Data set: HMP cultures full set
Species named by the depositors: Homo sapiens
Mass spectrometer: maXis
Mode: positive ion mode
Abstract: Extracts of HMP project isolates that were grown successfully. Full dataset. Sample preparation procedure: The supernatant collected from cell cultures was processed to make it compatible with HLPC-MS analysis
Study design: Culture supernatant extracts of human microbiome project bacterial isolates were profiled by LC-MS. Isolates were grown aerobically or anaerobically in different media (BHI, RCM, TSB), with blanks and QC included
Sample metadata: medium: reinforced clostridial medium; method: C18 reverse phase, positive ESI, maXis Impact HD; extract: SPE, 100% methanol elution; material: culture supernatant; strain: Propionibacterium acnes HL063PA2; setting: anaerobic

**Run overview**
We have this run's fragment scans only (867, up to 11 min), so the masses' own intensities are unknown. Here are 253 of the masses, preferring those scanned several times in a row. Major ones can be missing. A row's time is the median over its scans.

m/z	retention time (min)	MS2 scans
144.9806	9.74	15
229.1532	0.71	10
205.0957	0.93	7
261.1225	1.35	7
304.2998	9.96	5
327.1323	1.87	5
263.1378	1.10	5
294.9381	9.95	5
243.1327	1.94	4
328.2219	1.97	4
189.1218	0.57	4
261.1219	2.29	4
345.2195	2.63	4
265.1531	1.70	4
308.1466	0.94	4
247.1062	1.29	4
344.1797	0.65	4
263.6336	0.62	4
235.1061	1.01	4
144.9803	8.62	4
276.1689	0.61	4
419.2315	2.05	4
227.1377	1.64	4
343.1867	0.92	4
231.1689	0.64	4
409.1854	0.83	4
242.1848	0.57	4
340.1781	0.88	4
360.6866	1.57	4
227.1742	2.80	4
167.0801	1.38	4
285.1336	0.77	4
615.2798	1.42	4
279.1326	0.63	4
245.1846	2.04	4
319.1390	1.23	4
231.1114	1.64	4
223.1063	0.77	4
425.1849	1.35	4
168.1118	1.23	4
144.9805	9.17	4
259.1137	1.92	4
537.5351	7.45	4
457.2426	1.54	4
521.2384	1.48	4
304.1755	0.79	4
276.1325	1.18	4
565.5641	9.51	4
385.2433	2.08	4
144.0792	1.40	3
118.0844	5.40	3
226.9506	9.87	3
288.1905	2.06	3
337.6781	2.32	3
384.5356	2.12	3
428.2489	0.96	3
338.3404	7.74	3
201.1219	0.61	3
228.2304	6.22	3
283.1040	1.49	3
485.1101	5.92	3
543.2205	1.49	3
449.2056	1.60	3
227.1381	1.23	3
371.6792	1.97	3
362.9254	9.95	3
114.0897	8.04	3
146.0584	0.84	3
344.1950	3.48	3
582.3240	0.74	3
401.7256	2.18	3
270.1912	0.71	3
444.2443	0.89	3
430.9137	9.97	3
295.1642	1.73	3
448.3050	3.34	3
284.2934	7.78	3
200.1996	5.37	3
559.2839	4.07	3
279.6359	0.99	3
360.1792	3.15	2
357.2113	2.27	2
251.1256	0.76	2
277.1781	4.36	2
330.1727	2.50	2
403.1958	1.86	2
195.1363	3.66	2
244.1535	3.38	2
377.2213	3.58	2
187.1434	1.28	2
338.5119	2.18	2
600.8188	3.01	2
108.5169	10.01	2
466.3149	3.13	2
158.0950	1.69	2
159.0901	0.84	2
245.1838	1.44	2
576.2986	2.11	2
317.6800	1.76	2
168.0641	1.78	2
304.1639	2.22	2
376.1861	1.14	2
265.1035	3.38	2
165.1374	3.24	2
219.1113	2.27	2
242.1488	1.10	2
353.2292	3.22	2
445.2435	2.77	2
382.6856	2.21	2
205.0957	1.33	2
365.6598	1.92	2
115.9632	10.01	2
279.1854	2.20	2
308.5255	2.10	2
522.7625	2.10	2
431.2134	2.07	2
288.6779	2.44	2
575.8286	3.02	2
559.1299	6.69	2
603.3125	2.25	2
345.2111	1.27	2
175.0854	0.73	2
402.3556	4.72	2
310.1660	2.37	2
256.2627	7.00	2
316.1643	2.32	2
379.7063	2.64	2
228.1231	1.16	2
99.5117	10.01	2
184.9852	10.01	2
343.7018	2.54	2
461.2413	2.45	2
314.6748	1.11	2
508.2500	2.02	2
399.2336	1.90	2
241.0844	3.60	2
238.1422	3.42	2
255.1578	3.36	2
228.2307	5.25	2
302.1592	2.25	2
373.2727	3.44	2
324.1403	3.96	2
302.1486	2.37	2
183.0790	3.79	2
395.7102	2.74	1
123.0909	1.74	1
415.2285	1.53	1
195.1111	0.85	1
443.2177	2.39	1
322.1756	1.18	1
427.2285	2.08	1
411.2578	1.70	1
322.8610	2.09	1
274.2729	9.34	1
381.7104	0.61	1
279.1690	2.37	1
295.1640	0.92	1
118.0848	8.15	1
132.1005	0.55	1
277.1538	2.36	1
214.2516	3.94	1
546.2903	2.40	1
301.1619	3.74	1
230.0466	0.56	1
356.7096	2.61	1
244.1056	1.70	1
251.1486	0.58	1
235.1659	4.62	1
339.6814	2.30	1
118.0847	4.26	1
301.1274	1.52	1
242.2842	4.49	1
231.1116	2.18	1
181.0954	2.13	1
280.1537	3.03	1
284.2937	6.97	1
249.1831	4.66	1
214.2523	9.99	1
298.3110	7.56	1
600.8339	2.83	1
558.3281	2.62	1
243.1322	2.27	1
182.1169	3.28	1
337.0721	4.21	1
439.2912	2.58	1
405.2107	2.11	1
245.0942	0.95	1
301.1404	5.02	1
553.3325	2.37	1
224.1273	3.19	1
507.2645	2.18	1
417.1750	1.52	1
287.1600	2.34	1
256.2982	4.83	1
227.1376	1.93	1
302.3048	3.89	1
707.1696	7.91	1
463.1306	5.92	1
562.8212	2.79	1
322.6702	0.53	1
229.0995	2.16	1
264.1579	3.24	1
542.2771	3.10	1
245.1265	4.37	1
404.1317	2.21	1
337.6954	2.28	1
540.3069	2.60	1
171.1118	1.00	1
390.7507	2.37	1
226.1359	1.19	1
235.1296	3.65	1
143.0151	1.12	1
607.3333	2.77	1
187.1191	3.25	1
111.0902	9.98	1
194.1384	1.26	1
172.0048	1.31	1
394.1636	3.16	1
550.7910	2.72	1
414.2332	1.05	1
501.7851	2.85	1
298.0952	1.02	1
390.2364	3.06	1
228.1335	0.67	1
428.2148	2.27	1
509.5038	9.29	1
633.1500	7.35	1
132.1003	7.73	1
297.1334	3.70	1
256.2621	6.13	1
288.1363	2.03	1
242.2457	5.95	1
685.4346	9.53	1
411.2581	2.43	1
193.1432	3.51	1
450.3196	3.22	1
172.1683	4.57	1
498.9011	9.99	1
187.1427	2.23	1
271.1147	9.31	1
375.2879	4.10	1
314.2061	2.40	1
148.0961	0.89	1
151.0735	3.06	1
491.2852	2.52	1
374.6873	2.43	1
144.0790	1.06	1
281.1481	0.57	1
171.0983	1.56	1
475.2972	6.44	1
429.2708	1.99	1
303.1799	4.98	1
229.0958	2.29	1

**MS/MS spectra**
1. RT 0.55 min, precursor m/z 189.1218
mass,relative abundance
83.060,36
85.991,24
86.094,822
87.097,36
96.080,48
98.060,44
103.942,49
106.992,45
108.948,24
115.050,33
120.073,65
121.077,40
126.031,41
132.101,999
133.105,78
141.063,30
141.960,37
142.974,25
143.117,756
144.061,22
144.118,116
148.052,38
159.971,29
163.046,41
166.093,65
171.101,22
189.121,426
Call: Level 2: Gly-Leu | C8H16N2O3 | [M+H]+ | CC(C)CC(NC(=O)CN)C(=O)O Stereochemistry is not determined. Belongs to Carboxylic acids and derivatives.
Peak assignments: 189.121 precursor; 143.117 C7H15N2O+ (loss of CH2O2); 132.101 C6H14NO2+ (loss of C2H3NO)

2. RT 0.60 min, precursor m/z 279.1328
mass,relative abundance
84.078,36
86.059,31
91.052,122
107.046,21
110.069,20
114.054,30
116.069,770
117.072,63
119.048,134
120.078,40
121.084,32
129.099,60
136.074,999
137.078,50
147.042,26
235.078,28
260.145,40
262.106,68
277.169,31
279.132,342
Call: Tentative: tyrosyl-proline (C14H18N2O4, [M+H]+), NC(Cc1ccc(O)cc1)C(=O)N1CCCC1C(=O)O, or a close isomer. (Organic acids and derivatives / Carboxylic acids and derivatives).
Peak assignments: 279.132 precursor; 262.106 C14H16NO4+ (loss of NH3); 136.074 C8H10NO+; 119.048 C8H7O+; 116.069 C5H10NO2+; 114.054 C5H8NO2+

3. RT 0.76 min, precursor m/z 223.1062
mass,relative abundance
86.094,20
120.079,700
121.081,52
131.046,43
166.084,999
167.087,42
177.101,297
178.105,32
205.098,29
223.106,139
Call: [M+H]+, C11H14N2O3, NCC(=O)NC(Cc1ccccc1)C(=O)O, Glycyl-L-phenylalanine [level 2]. Compound class: Organic acids and derivatives / Carboxylic acids and derivatives.
Peak assignments: 223.106 precursor; 177.101 C10H13N2O+ (loss of CH2O2); 120.079 C8H10N+ phenylalanine immonium

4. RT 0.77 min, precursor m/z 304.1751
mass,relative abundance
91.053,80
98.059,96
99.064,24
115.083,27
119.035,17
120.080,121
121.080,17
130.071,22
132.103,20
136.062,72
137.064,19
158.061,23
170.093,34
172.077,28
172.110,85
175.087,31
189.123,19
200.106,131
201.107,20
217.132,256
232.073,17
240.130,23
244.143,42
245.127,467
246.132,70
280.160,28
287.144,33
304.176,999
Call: [M+H]+ of C15H21N5O2; probably N=C(N)NCCCC1NC(=O)C(Cc2ccccc2)NC1=O or a near isomer. Likely class: Carboxylic acids and derivatives.
Peak assignments: 304.176 precursor; 245.127 C14H17N2O2+ (loss of CH5N3); 244.143 C14H18N3O+ (loss of CH4N2O); 217.132 C13H17N2O+ (loss of C2H5N3O); 200.106 C13H14NO+; 175.087 C10H11N2O+; 170.093 C7H12N3O2+; 136.062 C5H6N5+; 132.103 C6H14NO2+; 120.080 C8H10N+; 98.059 C5H8NO+; 91.053 C7H7+

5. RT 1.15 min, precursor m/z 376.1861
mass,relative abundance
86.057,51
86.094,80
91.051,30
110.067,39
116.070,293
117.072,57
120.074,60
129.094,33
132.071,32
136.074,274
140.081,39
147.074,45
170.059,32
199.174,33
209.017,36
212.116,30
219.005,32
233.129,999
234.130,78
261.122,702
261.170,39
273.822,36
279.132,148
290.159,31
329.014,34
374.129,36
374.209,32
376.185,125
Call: [M+H]+ of C19H25N3O5; probably Pro-Tyr-Pro, O=C(NC(Cc1ccc(O)cc1)C(=O)N1CCCC1C(=O)O)C1CCCN1 or a near isomer.
Peak assignments: 376.185 precursor; 279.132 C14H19N2O4+ (loss of C5H7NO); 261.122 C14H17N2O3+; 233.129 C13H17N2O2+; 136.074 C8H10NO+; 116.070 C5H10NO2+

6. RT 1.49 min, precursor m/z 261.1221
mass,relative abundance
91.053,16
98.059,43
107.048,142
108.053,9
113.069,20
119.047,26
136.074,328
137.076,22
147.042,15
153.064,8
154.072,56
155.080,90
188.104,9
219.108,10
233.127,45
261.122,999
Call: Putatively cyclo(tyrosyl-prolyl) (C14H16N2O3, [M+H]+): O=C1C(Cc2ccc(O)cc2)N=C(O)C2CCCN12. Compound class: Organic acids and derivatives / Carboxylic acids and derivatives.
Peak assignments: 261.122 precursor; 233.127 C13H17N2O2+ (loss of CO); 136.074 C8H10NO+ tyrosine immonium; 107.048 C7H7O+ hydroxybenzyl; 98.059 C5H8NO+; 91.053 C7H7+ benzyl/tropylium

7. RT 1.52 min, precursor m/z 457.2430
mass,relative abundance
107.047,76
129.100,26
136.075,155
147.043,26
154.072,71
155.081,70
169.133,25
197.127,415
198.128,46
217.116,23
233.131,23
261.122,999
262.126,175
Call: [M+H]+ of C24H32N4O5; a weak lead is Mabetailiamide, CC(C)C1NC(=O)C2CCCN2C(=O)C(Cc2ccc(O)cc2)NC(=O)C2CCCN2C1=O or something close to it. Likely class: Carboxylic acids and derivatives.
Peak assignments: 261.122 C14H17N2O3+; 197.127 C10H17N2O2+; 155.081 C7H11N2O2+; 136.075 C8H10NO+

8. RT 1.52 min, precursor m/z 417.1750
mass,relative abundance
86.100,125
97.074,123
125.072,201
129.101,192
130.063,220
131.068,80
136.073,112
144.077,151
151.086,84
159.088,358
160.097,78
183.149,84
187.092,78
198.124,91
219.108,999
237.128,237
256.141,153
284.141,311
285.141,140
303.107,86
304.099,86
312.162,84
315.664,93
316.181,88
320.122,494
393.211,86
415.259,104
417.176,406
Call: [M+H]+ of C20H24N4O6; probably O=C(O)CC(NC(=O)C(Cc1c[nH]c2ccccc12)NC(=O)C1CCCN1)C(=O)O or a near isomer. A better scan would help confirm this.
Peak assignments: 417.176 precursor; 320.122 C15H18N3O5+ (loss of C5H7NO); 303.107 C14H15N4O4+; 284.141 C18H20O3+•; 256.141 C12H20N2O4+•; 237.128 C17H17O+; 219.108 C7H15N4O4+; 183.149 C10H19N2O+; 160.097 C7H14NO3+; 159.088 C5H11N4O2+; 151.086 C8H11N2O+; 144.077 C5H10N3O2+; 129.101 C6H13N2O+

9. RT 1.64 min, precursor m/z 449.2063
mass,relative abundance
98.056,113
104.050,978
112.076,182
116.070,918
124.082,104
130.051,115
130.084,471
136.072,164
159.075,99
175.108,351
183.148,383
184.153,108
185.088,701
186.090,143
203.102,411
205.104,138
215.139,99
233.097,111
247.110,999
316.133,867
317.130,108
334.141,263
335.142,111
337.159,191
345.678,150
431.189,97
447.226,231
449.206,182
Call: [M+H]+ of C18H32N4O7S; probably CSCCC(NC(=O)C(NC(=O)C(N)C(C)O)C(C)O)C(=O)N1CCCC1C(=O)O or a near isomer. Likely class: Carboxylic acids and derivatives.
Peak assignments: 449.206 precursor; 337.159 C17H25N2O3S+; 317.130 C17H21N2O2S+; 316.133 C13H22N3O4S+; 247.110 C10H19N2O3S+; 215.139 C10H19N2O3+; 205.104 C13H17S+; 203.102 C8H15N2O4+; 183.148 C10H19N2O+; 175.108 C7H15N2O3+; 159.075 C6H11N2O3+; 116.070 C5H10NO2+; 112.076 C6H10NO+

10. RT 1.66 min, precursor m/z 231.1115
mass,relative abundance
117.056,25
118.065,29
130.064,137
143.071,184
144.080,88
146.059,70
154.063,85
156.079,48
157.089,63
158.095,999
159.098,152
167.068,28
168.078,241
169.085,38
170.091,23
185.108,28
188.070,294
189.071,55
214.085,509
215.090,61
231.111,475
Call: [M+H]+, C13H14N2O2, CC1NC(C(=O)O)Cc2c1[nH]c1ccccc21, Tetrahydroharman-3-carboxylic acid [level 2]. Compound class: Alkaloids and derivatives > Harmala alkaloids.
Peak assignments: 231.111 precursor; 214.085 C13H12NO2+ (loss of NH3); 188.070 C11H10NO2+ (loss of C2H5N); 158.095 C11H12N+ (loss of C2H3NO2); 156.079 C11H10N+ (loss of C2H5NO2); 146.059 C9H8NO+ (loss of C4H7NO); 144.080 C10H10N+ (loss of C3H5NO2); 130.064 C9H8N+ indolylmethyl (quinolinium); 118.065 C8H8N+

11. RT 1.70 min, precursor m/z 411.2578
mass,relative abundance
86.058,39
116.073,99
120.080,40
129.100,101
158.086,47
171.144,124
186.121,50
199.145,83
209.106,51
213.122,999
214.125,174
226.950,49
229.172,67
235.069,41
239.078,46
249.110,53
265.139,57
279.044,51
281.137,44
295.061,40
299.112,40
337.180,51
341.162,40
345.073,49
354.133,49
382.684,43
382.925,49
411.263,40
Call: [M+H]+ of C20H34N4O5; a weak lead is CC(C)C(N)C(=O)NC(C(=O)N1CCCC1C(=O)N1CCCC1C(=O)O)C(C)C or something close to it. Likely class: Polypeptides. A better scan would help confirm this.
Peak assignments: 411.263 precursor; 281.137 C15H21O5+; 239.078 C9H11N4O4+; 213.122 C10H17N2O3+; 209.106 C14H13N2+; 199.145 C10H19N2O2+; 120.080 C8H10N+

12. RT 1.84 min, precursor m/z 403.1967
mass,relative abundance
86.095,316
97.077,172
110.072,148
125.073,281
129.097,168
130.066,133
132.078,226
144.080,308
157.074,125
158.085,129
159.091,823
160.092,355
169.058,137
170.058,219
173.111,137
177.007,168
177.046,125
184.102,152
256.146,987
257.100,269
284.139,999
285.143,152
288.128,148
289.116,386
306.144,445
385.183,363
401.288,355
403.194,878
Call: [M+H]+ of C20H26N4O5; a weak lead is CC(O)C(NC(=O)C(Cc1c[nH]c2ccccc12)NC(=O)C1CCCN1)C(=O)O or something close to it. Likely class: Carboxylic acids and derivatives.
Peak assignments: 403.194 precursor; 385.183 C20H25N4O4+ (loss of H2O); 306.144 C15H20N3O4+ (loss of C5H7NO); 289.116 C15H17N2O4+; 284.139 C16H18N3O2+; 257.100 C10H15N3O5+•; 159.091 C10H11N2+; 157.074 C10H9N2+; 144.080 C10H10N+; 130.066 C9H8N+; 97.077 C5H9N2+

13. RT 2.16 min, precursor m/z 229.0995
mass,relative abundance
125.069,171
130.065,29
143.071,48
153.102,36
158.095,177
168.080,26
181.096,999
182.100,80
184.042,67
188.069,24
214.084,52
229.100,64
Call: [M+H]+ of C10H16N2O2S; a weak lead is cyclo(methionylpropyl), CSCCC1NC(=O)C2CCCN2C1=O or something close to it. Likely class: Carboxylic acids and derivatives.
Peak assignments: 229.100 precursor; 184.042 C8H10NO2S+ (loss of C2H7N); 181.096 C9H13N2O2+ (loss of CH4S)

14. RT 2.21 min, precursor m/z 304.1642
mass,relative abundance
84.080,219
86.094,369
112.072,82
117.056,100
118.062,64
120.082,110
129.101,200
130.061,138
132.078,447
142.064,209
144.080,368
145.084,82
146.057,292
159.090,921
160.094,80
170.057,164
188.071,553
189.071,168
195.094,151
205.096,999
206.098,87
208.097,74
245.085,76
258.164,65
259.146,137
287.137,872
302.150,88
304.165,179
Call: [M+H]+ of C16H21N3O3; a weak lead is tryptophylvaline, CC(C)C(NC(=O)C(N)Cc1c[nH]c2ccccc12)C(=O)O or something close to it. Likely class: Carboxylic acids and derivatives.
Peak assignments: 304.165 precursor; 287.137 C16H19N2O3+ (loss of NH3); 208.097 C11H14NO3+ (loss of C5H8N2); 205.096 C11H13N2O2+ (loss of C5H9NO); 188.071 C11H10NO2+; 170.057 C6H8N3O3+; 144.080 C10H10N+; 142.064 C10H8N+; 130.061 C4H8N3O2+; 129.101 C6H13N2O+; 84.080 C5H10N+

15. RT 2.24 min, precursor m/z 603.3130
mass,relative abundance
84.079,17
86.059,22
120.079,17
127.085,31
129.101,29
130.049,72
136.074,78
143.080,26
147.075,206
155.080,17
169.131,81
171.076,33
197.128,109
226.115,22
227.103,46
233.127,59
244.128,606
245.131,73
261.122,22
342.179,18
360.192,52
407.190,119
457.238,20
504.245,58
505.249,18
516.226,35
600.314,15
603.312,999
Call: [M+H]+ of C29H42N6O8; probably CC(C)C(N)C(=O)N1CCCC1C(=O)NC(Cc1ccc(O)cc1)C(=O)N1CCCC1C(=O)NC(CCC(N)=O)C(=O)O or a near isomer. Likely class: Polypeptides.
Peak assignments: 603.312 precursor; 504.245 C24H34N5O7+ (loss of C5H9NO); 244.128 C10H18N3O4+; 233.127 C13H17N2O2+; 197.128 C10H17N2O2+; 171.076 C7H11N2O3+; 143.080 C6H11N2O2+; 136.074 C8H10NO+; 130.049 C5H8NO3+; 129.101 C6H13N2O+

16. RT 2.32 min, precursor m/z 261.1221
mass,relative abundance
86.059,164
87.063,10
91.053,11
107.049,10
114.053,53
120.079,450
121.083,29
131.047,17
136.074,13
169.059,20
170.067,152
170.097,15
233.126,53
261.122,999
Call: C14H16N2O3, [M+H]+: cyclo(Phe-4-Hyp) or an isomer (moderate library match). O=C1NC(Cc2ccccc2)C(=O)N2CC(O)CC12. Belongs to Carboxylic acids and derivatives.
Peak assignments: 261.122 precursor; 233.126 C13H17N2O2+ (loss of CO); 170.067 C7H10N2O3+•; 120.079 C8H10N+

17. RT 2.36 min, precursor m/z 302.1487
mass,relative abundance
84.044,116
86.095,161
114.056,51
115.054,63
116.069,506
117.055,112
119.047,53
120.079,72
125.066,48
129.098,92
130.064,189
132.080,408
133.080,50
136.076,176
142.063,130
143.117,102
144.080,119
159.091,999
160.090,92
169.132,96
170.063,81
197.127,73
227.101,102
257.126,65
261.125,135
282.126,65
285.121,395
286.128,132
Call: [M+H]+ of C16H19N3O3; probably trp-pro, NC(Cc1c[nH]c2ccccc12)C(=O)N1CCCC1C(=O)O or a near isomer. Likely class: Carboxylic acids and derivatives.
Peak assignments: 285.121 C16H17N2O3+ (loss of NH3); 257.126 C15H17N2O2+ (loss of CH3NO); 197.127 C10H17N2O2+; 159.091 C10H11N2+; 144.080 C10H10N+; 143.117 C7H15N2O+; 136.076 C8H10NO+; 132.080 C9H10N+; 130.064 C9H8N+; 120.079 C8H10N+; 117.055 C5H9O3+; 115.054 C9H7+; 114.056 C5H8NO2+; 86.095 C5H12N+; 84.044 C4H6NO+

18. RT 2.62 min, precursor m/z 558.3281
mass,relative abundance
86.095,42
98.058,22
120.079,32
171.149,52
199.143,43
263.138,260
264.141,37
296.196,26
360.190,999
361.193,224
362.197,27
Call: [M+H]+ of C29H43N5O6; probably CC(C)C(N)C(=O)NC(C(=O)N1CCCC1C(=O)N1CCCC1C(=O)NC(Cc1ccccc1)C(=O)O)C(C)C or a near isomer. Likely class: Polypeptides.
Peak assignments: 360.190 C19H26N3O4+; 263.138 C14H19N2O3+; 199.143 C10H19N2O2+; 171.149 C9H19N2O+; 86.095 C5H12N+

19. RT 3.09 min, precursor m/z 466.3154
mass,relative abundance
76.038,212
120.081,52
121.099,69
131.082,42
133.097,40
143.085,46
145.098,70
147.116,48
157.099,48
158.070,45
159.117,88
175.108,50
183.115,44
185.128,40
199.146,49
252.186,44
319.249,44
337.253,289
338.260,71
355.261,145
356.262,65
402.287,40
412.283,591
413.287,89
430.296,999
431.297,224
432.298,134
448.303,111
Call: Level 3: C26H43NO6 | [M+H]+ | glycohyocholic acid or isomer | CC(CCC(=O)NCC(=O)O)C1CCC2C3C(O)C(O)C4CC(O)CCC4(C)C3CCC12C. Belongs to Lipids and lipid-like molecules > Steroids and steroid derivatives.
Peak assignments: 448.303 C26H42NO5+ (loss of H2O); 430.296 C26H40NO4+ (loss of 2 H2O); 412.283 C26H38NO3+ (loss of 3 H2O); 355.261 C24H35O2+; 337.253 C24H33O+; 76.038 C2H6NO2+

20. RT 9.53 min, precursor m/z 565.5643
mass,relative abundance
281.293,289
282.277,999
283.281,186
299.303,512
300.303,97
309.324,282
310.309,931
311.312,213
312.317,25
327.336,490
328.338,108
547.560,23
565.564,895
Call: [M+H]+ of C36H72N2O2; probably N-[2-(hexadecanoylamino)ethyl]octadecanamide, CCCCCCCCCCCCCCCCCC(=O)NCCNC(=O)CCCCCCCCCCCCCCC or a near isomer. Likely class: Fatty Acyls.
Peak assignments: 565.564 precursor; 327.336 C20H43N2O+; 310.309 C20H40NO+; 309.324 C20H41N2+; 299.303 C18H39N2O+; 282.277 C18H36NO+; 281.293 C18H37N2+

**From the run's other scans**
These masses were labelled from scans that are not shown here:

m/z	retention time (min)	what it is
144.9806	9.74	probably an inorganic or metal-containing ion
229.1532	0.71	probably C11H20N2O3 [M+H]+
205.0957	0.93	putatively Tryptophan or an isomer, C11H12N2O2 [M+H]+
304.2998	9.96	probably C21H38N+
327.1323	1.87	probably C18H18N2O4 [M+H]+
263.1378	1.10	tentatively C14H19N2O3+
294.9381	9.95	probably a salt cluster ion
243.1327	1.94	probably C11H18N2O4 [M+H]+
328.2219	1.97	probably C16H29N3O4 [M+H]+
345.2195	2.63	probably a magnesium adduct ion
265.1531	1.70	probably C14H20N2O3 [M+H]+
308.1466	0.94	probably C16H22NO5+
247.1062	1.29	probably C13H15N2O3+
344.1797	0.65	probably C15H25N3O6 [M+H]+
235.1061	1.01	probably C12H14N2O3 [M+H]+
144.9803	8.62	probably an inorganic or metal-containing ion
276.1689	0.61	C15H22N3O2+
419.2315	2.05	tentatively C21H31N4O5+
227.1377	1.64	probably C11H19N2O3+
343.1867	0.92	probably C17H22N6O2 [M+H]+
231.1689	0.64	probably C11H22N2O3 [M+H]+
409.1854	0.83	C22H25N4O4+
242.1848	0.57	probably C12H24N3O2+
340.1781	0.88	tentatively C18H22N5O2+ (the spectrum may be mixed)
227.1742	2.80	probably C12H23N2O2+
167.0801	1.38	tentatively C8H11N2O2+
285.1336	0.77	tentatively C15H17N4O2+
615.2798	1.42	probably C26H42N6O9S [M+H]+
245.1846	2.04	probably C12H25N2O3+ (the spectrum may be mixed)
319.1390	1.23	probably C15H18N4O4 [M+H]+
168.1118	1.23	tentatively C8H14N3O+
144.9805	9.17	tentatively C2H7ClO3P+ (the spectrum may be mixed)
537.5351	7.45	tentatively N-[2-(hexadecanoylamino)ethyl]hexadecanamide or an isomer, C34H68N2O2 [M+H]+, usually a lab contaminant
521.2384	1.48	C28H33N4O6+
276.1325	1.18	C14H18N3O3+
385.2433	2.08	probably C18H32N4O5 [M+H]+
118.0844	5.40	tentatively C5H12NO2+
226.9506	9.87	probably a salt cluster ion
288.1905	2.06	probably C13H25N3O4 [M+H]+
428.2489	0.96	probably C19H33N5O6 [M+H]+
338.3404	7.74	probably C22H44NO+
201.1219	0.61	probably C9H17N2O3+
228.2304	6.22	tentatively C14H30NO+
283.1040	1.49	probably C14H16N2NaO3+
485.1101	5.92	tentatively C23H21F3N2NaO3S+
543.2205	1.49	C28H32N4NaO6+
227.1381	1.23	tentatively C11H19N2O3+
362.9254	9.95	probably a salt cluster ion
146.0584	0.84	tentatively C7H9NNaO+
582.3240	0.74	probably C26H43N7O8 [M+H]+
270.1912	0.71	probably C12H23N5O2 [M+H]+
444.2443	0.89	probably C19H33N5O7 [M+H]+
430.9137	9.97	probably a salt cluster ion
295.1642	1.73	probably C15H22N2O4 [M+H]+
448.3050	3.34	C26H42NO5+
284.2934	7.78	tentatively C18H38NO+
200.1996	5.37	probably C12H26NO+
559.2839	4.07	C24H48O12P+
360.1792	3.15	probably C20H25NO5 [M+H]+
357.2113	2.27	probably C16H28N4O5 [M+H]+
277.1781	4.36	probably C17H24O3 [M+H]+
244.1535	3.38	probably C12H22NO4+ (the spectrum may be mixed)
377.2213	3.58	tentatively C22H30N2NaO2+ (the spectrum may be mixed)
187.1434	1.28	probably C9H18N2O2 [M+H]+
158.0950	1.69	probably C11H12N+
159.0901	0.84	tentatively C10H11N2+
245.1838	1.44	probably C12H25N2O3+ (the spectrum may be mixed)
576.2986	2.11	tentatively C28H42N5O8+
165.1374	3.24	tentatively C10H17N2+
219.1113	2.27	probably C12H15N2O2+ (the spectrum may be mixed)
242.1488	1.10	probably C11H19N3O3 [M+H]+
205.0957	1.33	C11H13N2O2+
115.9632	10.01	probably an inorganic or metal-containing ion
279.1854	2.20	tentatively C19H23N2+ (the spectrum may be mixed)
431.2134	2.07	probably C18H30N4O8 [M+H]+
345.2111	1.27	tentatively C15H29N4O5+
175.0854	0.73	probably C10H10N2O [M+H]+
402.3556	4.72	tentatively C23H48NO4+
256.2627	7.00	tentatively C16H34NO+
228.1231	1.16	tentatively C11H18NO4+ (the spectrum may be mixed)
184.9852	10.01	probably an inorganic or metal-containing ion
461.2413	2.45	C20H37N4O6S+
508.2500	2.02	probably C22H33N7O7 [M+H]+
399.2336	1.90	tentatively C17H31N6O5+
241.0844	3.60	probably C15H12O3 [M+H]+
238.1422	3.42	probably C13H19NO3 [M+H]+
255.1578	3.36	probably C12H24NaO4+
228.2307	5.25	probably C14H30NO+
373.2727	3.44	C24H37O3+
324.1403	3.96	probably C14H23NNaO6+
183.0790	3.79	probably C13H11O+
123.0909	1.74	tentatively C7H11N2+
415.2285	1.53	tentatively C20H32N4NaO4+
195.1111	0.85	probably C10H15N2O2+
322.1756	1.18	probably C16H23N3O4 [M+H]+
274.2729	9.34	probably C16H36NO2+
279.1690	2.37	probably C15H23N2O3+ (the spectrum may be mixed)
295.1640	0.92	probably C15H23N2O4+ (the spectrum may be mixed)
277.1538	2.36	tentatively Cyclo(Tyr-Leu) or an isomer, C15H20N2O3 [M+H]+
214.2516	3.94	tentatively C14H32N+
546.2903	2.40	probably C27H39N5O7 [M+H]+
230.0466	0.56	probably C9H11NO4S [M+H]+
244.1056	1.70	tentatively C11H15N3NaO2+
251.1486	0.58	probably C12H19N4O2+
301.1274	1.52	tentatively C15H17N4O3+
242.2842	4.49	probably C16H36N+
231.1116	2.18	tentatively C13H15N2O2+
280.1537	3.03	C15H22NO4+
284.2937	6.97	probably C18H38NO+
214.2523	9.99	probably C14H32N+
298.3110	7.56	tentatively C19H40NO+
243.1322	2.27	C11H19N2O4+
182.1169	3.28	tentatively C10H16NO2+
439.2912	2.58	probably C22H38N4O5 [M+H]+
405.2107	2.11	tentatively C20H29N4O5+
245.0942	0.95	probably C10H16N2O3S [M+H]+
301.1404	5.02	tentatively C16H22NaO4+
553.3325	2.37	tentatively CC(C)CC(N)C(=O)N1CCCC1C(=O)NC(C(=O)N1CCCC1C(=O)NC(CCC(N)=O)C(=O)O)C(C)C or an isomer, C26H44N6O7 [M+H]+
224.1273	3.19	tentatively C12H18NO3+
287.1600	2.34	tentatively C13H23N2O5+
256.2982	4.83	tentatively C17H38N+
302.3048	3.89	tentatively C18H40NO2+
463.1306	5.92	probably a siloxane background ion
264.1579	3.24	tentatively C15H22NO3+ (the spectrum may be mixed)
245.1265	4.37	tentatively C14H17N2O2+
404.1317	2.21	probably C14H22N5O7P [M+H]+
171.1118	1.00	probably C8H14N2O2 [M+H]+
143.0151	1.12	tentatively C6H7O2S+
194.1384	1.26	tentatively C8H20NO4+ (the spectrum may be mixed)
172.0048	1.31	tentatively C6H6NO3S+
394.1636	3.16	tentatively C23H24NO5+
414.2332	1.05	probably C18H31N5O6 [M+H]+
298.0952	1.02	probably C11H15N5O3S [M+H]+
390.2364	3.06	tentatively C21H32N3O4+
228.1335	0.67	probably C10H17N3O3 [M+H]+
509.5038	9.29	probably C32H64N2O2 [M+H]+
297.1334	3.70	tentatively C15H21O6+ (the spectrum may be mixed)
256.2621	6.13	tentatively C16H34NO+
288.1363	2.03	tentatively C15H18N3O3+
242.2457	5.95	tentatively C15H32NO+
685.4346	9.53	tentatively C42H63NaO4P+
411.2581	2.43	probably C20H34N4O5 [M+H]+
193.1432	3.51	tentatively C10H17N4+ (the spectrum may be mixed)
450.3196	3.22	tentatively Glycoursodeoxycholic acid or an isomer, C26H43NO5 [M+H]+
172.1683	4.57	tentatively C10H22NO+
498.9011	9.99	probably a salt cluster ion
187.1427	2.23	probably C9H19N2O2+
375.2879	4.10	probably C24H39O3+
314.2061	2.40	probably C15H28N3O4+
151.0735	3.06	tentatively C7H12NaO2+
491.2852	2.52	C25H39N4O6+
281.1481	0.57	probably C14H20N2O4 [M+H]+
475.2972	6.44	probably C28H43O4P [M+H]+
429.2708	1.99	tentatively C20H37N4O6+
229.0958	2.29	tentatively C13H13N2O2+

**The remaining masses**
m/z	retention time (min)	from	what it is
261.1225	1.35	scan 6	putatively cyclo(tyrosyl-prolyl), C14H16N2O3 [M+H]+
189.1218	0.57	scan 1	putatively Gly-Leu or an isomer, C8H16N2O3 [M+H]+
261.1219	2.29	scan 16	tentatively cyclo(Phe-4-Hyp) or an isomer, C14H16N2O3 [M+H]+
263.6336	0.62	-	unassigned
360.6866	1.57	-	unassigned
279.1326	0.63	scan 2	tentatively tyrosyl-proline or an isomer, C14H18N2O4 [M+H]+
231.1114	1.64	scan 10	putatively Tetrahydroharman-3-carboxylic acid, C13H14N2O2 [M+H]+
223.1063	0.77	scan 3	putatively Glycyl-L-phenylalanine, C11H14N2O3 [M+H]+
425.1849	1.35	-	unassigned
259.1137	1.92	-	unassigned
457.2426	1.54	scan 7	tentatively Mabetailiamide or an isomer, C24H32N4O5 [M+H]+
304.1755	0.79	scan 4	likely N=C(N)NCCCC1NC(=O)C(Cc2ccccc2)NC1=O or an isomer, C15H21N5O2 [M+H]+
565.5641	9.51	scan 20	likely N-[2-(hexadecanoylamino)ethyl]octadecanamide or an isomer, C36H72N2O2 [M+H]+, usually a lab contaminant
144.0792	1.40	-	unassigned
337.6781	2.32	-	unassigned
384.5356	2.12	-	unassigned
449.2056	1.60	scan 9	likely CSCCC(NC(=O)C(NC(=O)C(N)C(C)O)C(C)O)C(=O)N1CCCC1C(=O)O or an isomer, C18H32N4O7S [M+H]+
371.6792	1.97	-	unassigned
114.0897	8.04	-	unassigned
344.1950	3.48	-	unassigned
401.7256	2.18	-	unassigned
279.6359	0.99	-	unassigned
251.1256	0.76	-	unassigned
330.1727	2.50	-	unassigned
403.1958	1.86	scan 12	tentatively CC(O)C(NC(=O)C(Cc1c[nH]c2ccccc12)NC(=O)C1CCCN1)C(=O)O or an isomer, C20H26N4O5 [M+H]+
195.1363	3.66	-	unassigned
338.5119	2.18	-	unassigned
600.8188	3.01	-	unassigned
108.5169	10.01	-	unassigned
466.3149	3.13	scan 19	tentatively glycohyocholic acid or an isomer, C26H43NO6 [M+H]+
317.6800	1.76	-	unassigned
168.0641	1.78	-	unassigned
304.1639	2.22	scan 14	tentatively tryptophylvaline or an isomer, C16H21N3O3 [M+H]+
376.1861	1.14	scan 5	likely Pro-Tyr-Pro or an isomer, C19H25N3O5 [M+H]+
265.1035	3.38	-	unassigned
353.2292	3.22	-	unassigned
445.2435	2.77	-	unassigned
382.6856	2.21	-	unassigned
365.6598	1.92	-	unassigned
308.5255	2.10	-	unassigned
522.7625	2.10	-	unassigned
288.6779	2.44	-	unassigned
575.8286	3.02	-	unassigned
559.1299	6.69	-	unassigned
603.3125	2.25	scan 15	likely CC(C)C(N)C(=O)N1CCCC1C(=O)NC(Cc1ccc(O)cc1)C(=O)N1CCCC1C(=O)NC(CCC(N)=O)C(=O)O or an isomer, C29H42N6O8 [M+H]+
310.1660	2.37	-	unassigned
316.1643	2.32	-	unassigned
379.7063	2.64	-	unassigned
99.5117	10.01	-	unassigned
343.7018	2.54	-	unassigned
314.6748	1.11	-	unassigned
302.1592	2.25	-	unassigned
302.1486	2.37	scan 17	likely trp-pro or an isomer, C16H19N3O3 [M+H]+
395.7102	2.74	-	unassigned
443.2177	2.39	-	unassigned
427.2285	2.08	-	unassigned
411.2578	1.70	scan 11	tentatively CC(C)C(N)C(=O)NC(C(=O)N1CCCC1C(=O)N1CCCC1C(=O)O)C(C)C or an isomer, C20H34N4O5 [M+H]+
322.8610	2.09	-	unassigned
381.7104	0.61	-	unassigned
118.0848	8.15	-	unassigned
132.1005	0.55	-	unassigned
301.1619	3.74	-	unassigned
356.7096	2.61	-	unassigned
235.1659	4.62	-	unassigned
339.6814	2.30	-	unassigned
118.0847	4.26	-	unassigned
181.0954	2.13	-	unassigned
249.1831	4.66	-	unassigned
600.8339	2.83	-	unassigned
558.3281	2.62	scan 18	likely CC(C)C(N)C(=O)NC(C(=O)N1CCCC1C(=O)N1CCCC1C(=O)NC(Cc1ccccc1)C(=O)O)C(C)C or an isomer, C29H43N5O6 [M+H]+
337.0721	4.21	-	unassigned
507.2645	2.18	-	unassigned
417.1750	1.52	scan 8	likely O=C(O)CC(NC(=O)C(Cc1c[nH]c2ccccc12)NC(=O)C1CCCN1)C(=O)O or an isomer, C20H24N4O6 [M+H]+
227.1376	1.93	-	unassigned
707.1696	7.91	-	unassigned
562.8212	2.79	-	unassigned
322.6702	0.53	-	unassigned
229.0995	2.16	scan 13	tentatively cyclo(methionylpropyl) or an isomer, C10H16N2O2S [M+H]+
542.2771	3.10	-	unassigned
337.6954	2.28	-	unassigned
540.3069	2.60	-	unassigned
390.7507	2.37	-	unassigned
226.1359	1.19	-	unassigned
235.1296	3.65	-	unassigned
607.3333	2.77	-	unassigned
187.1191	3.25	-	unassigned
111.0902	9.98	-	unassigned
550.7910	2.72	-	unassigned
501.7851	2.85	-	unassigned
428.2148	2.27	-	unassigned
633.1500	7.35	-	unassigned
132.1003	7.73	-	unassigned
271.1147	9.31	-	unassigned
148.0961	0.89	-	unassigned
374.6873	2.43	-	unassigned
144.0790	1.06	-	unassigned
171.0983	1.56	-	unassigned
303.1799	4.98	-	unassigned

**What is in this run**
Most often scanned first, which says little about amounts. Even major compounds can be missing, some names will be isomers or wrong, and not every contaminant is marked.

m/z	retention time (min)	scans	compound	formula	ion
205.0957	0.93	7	putatively Tryptophan or an isomer	C11H12N2O2	[M+H]+
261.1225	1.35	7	putatively cyclo(tyrosyl-prolyl)	C14H16N2O3	[M+H]+
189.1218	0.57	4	putatively Gly-Leu or an isomer	C8H16N2O3	[M+H]+
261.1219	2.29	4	tentatively cyclo(Phe-4-Hyp) or an isomer	C14H16N2O3	[M+H]+
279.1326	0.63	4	tentatively tyrosyl-proline or an isomer	C14H18N2O4	[M+H]+
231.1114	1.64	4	putatively Tetrahydroharman-3-carboxylic acid	C13H14N2O2	[M+H]+
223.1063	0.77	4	putatively Glycyl-L-phenylalanine	C11H14N2O3	[M+H]+
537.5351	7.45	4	tentatively N-[2-(hexadecanoylamino)ethyl]hexadecanamide or an isomer, usually a lab contaminant	C34H68N2O2	[M+H]+
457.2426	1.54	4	tentatively Mabetailiamide or an isomer	C24H32N4O5	[M+H]+
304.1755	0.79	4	likely N=C(N)NCCCC1NC(=O)C(Cc2ccccc2)NC1=O or an isomer	C15H21N5O2	[M+H]+
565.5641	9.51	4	likely N-[2-(hexadecanoylamino)ethyl]octadecanamide or an isomer, usually a lab contaminant	C36H72N2O2	[M+H]+
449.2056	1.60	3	likely CSCCC(NC(=O)C(NC(=O)C(N)C(C)O)C(C)O)C(=O)N1CCCC1C(=O)O or an isomer	C18H32N4O7S	[M+H]+
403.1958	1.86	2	tentatively CC(O)C(NC(=O)C(Cc1c[nH]c2ccccc12)NC(=O)C1CCCN1)C(=O)O or an isomer	C20H26N4O5	[M+H]+
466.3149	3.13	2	tentatively glycohyocholic acid or an isomer	C26H43NO6	[M+H]+
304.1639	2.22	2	tentatively tryptophylvaline or an isomer	C16H21N3O3	[M+H]+
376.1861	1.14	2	likely Pro-Tyr-Pro or an isomer	C19H25N3O5	[M+H]+
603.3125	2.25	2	likely CC(C)C(N)C(=O)N1CCCC1C(=O)NC(Cc1ccc(O)cc1)C(=O)N1CCCC1C(=O)NC(CCC(N)=O)C(=O)O or an isomer	C29H42N6O8	[M+H]+
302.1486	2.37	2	likely trp-pro or an isomer	C16H19N3O3	[M+H]+
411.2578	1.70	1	tentatively CC(C)C(N)C(=O)NC(C(=O)N1CCCC1C(=O)N1CCCC1C(=O)O)C(C)C or an isomer	C20H34N4O5	[M+H]+
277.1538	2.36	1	tentatively Cyclo(Tyr-Leu) or an isomer	C15H20N2O3	[M+H]+
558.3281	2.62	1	likely CC(C)C(N)C(=O)NC(C(=O)N1CCCC1C(=O)N1CCCC1C(=O)NC(Cc1ccccc1)C(=O)O)C(C)C or an isomer	C29H43N5O6	[M+H]+
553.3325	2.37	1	tentatively CC(C)CC(N)C(=O)N1CCCC1C(=O)NC(C(=O)N1CCCC1C(=O)NC(CCC(N)=O)C(=O)O)C(C)C or an isomer	C26H44N6O7	[M+H]+
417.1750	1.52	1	likely O=C(O)CC(NC(=O)C(Cc1c[nH]c2ccccc12)NC(=O)C1CCCN1)C(=O)O or an isomer	C20H24N4O6	[M+H]+
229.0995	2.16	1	tentatively cyclo(methionylpropyl) or an isomer	C10H16N2O2S	[M+H]+
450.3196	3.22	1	tentatively Glycoursodeoxycholic acid or an isomer	C26H43NO5	[M+H]+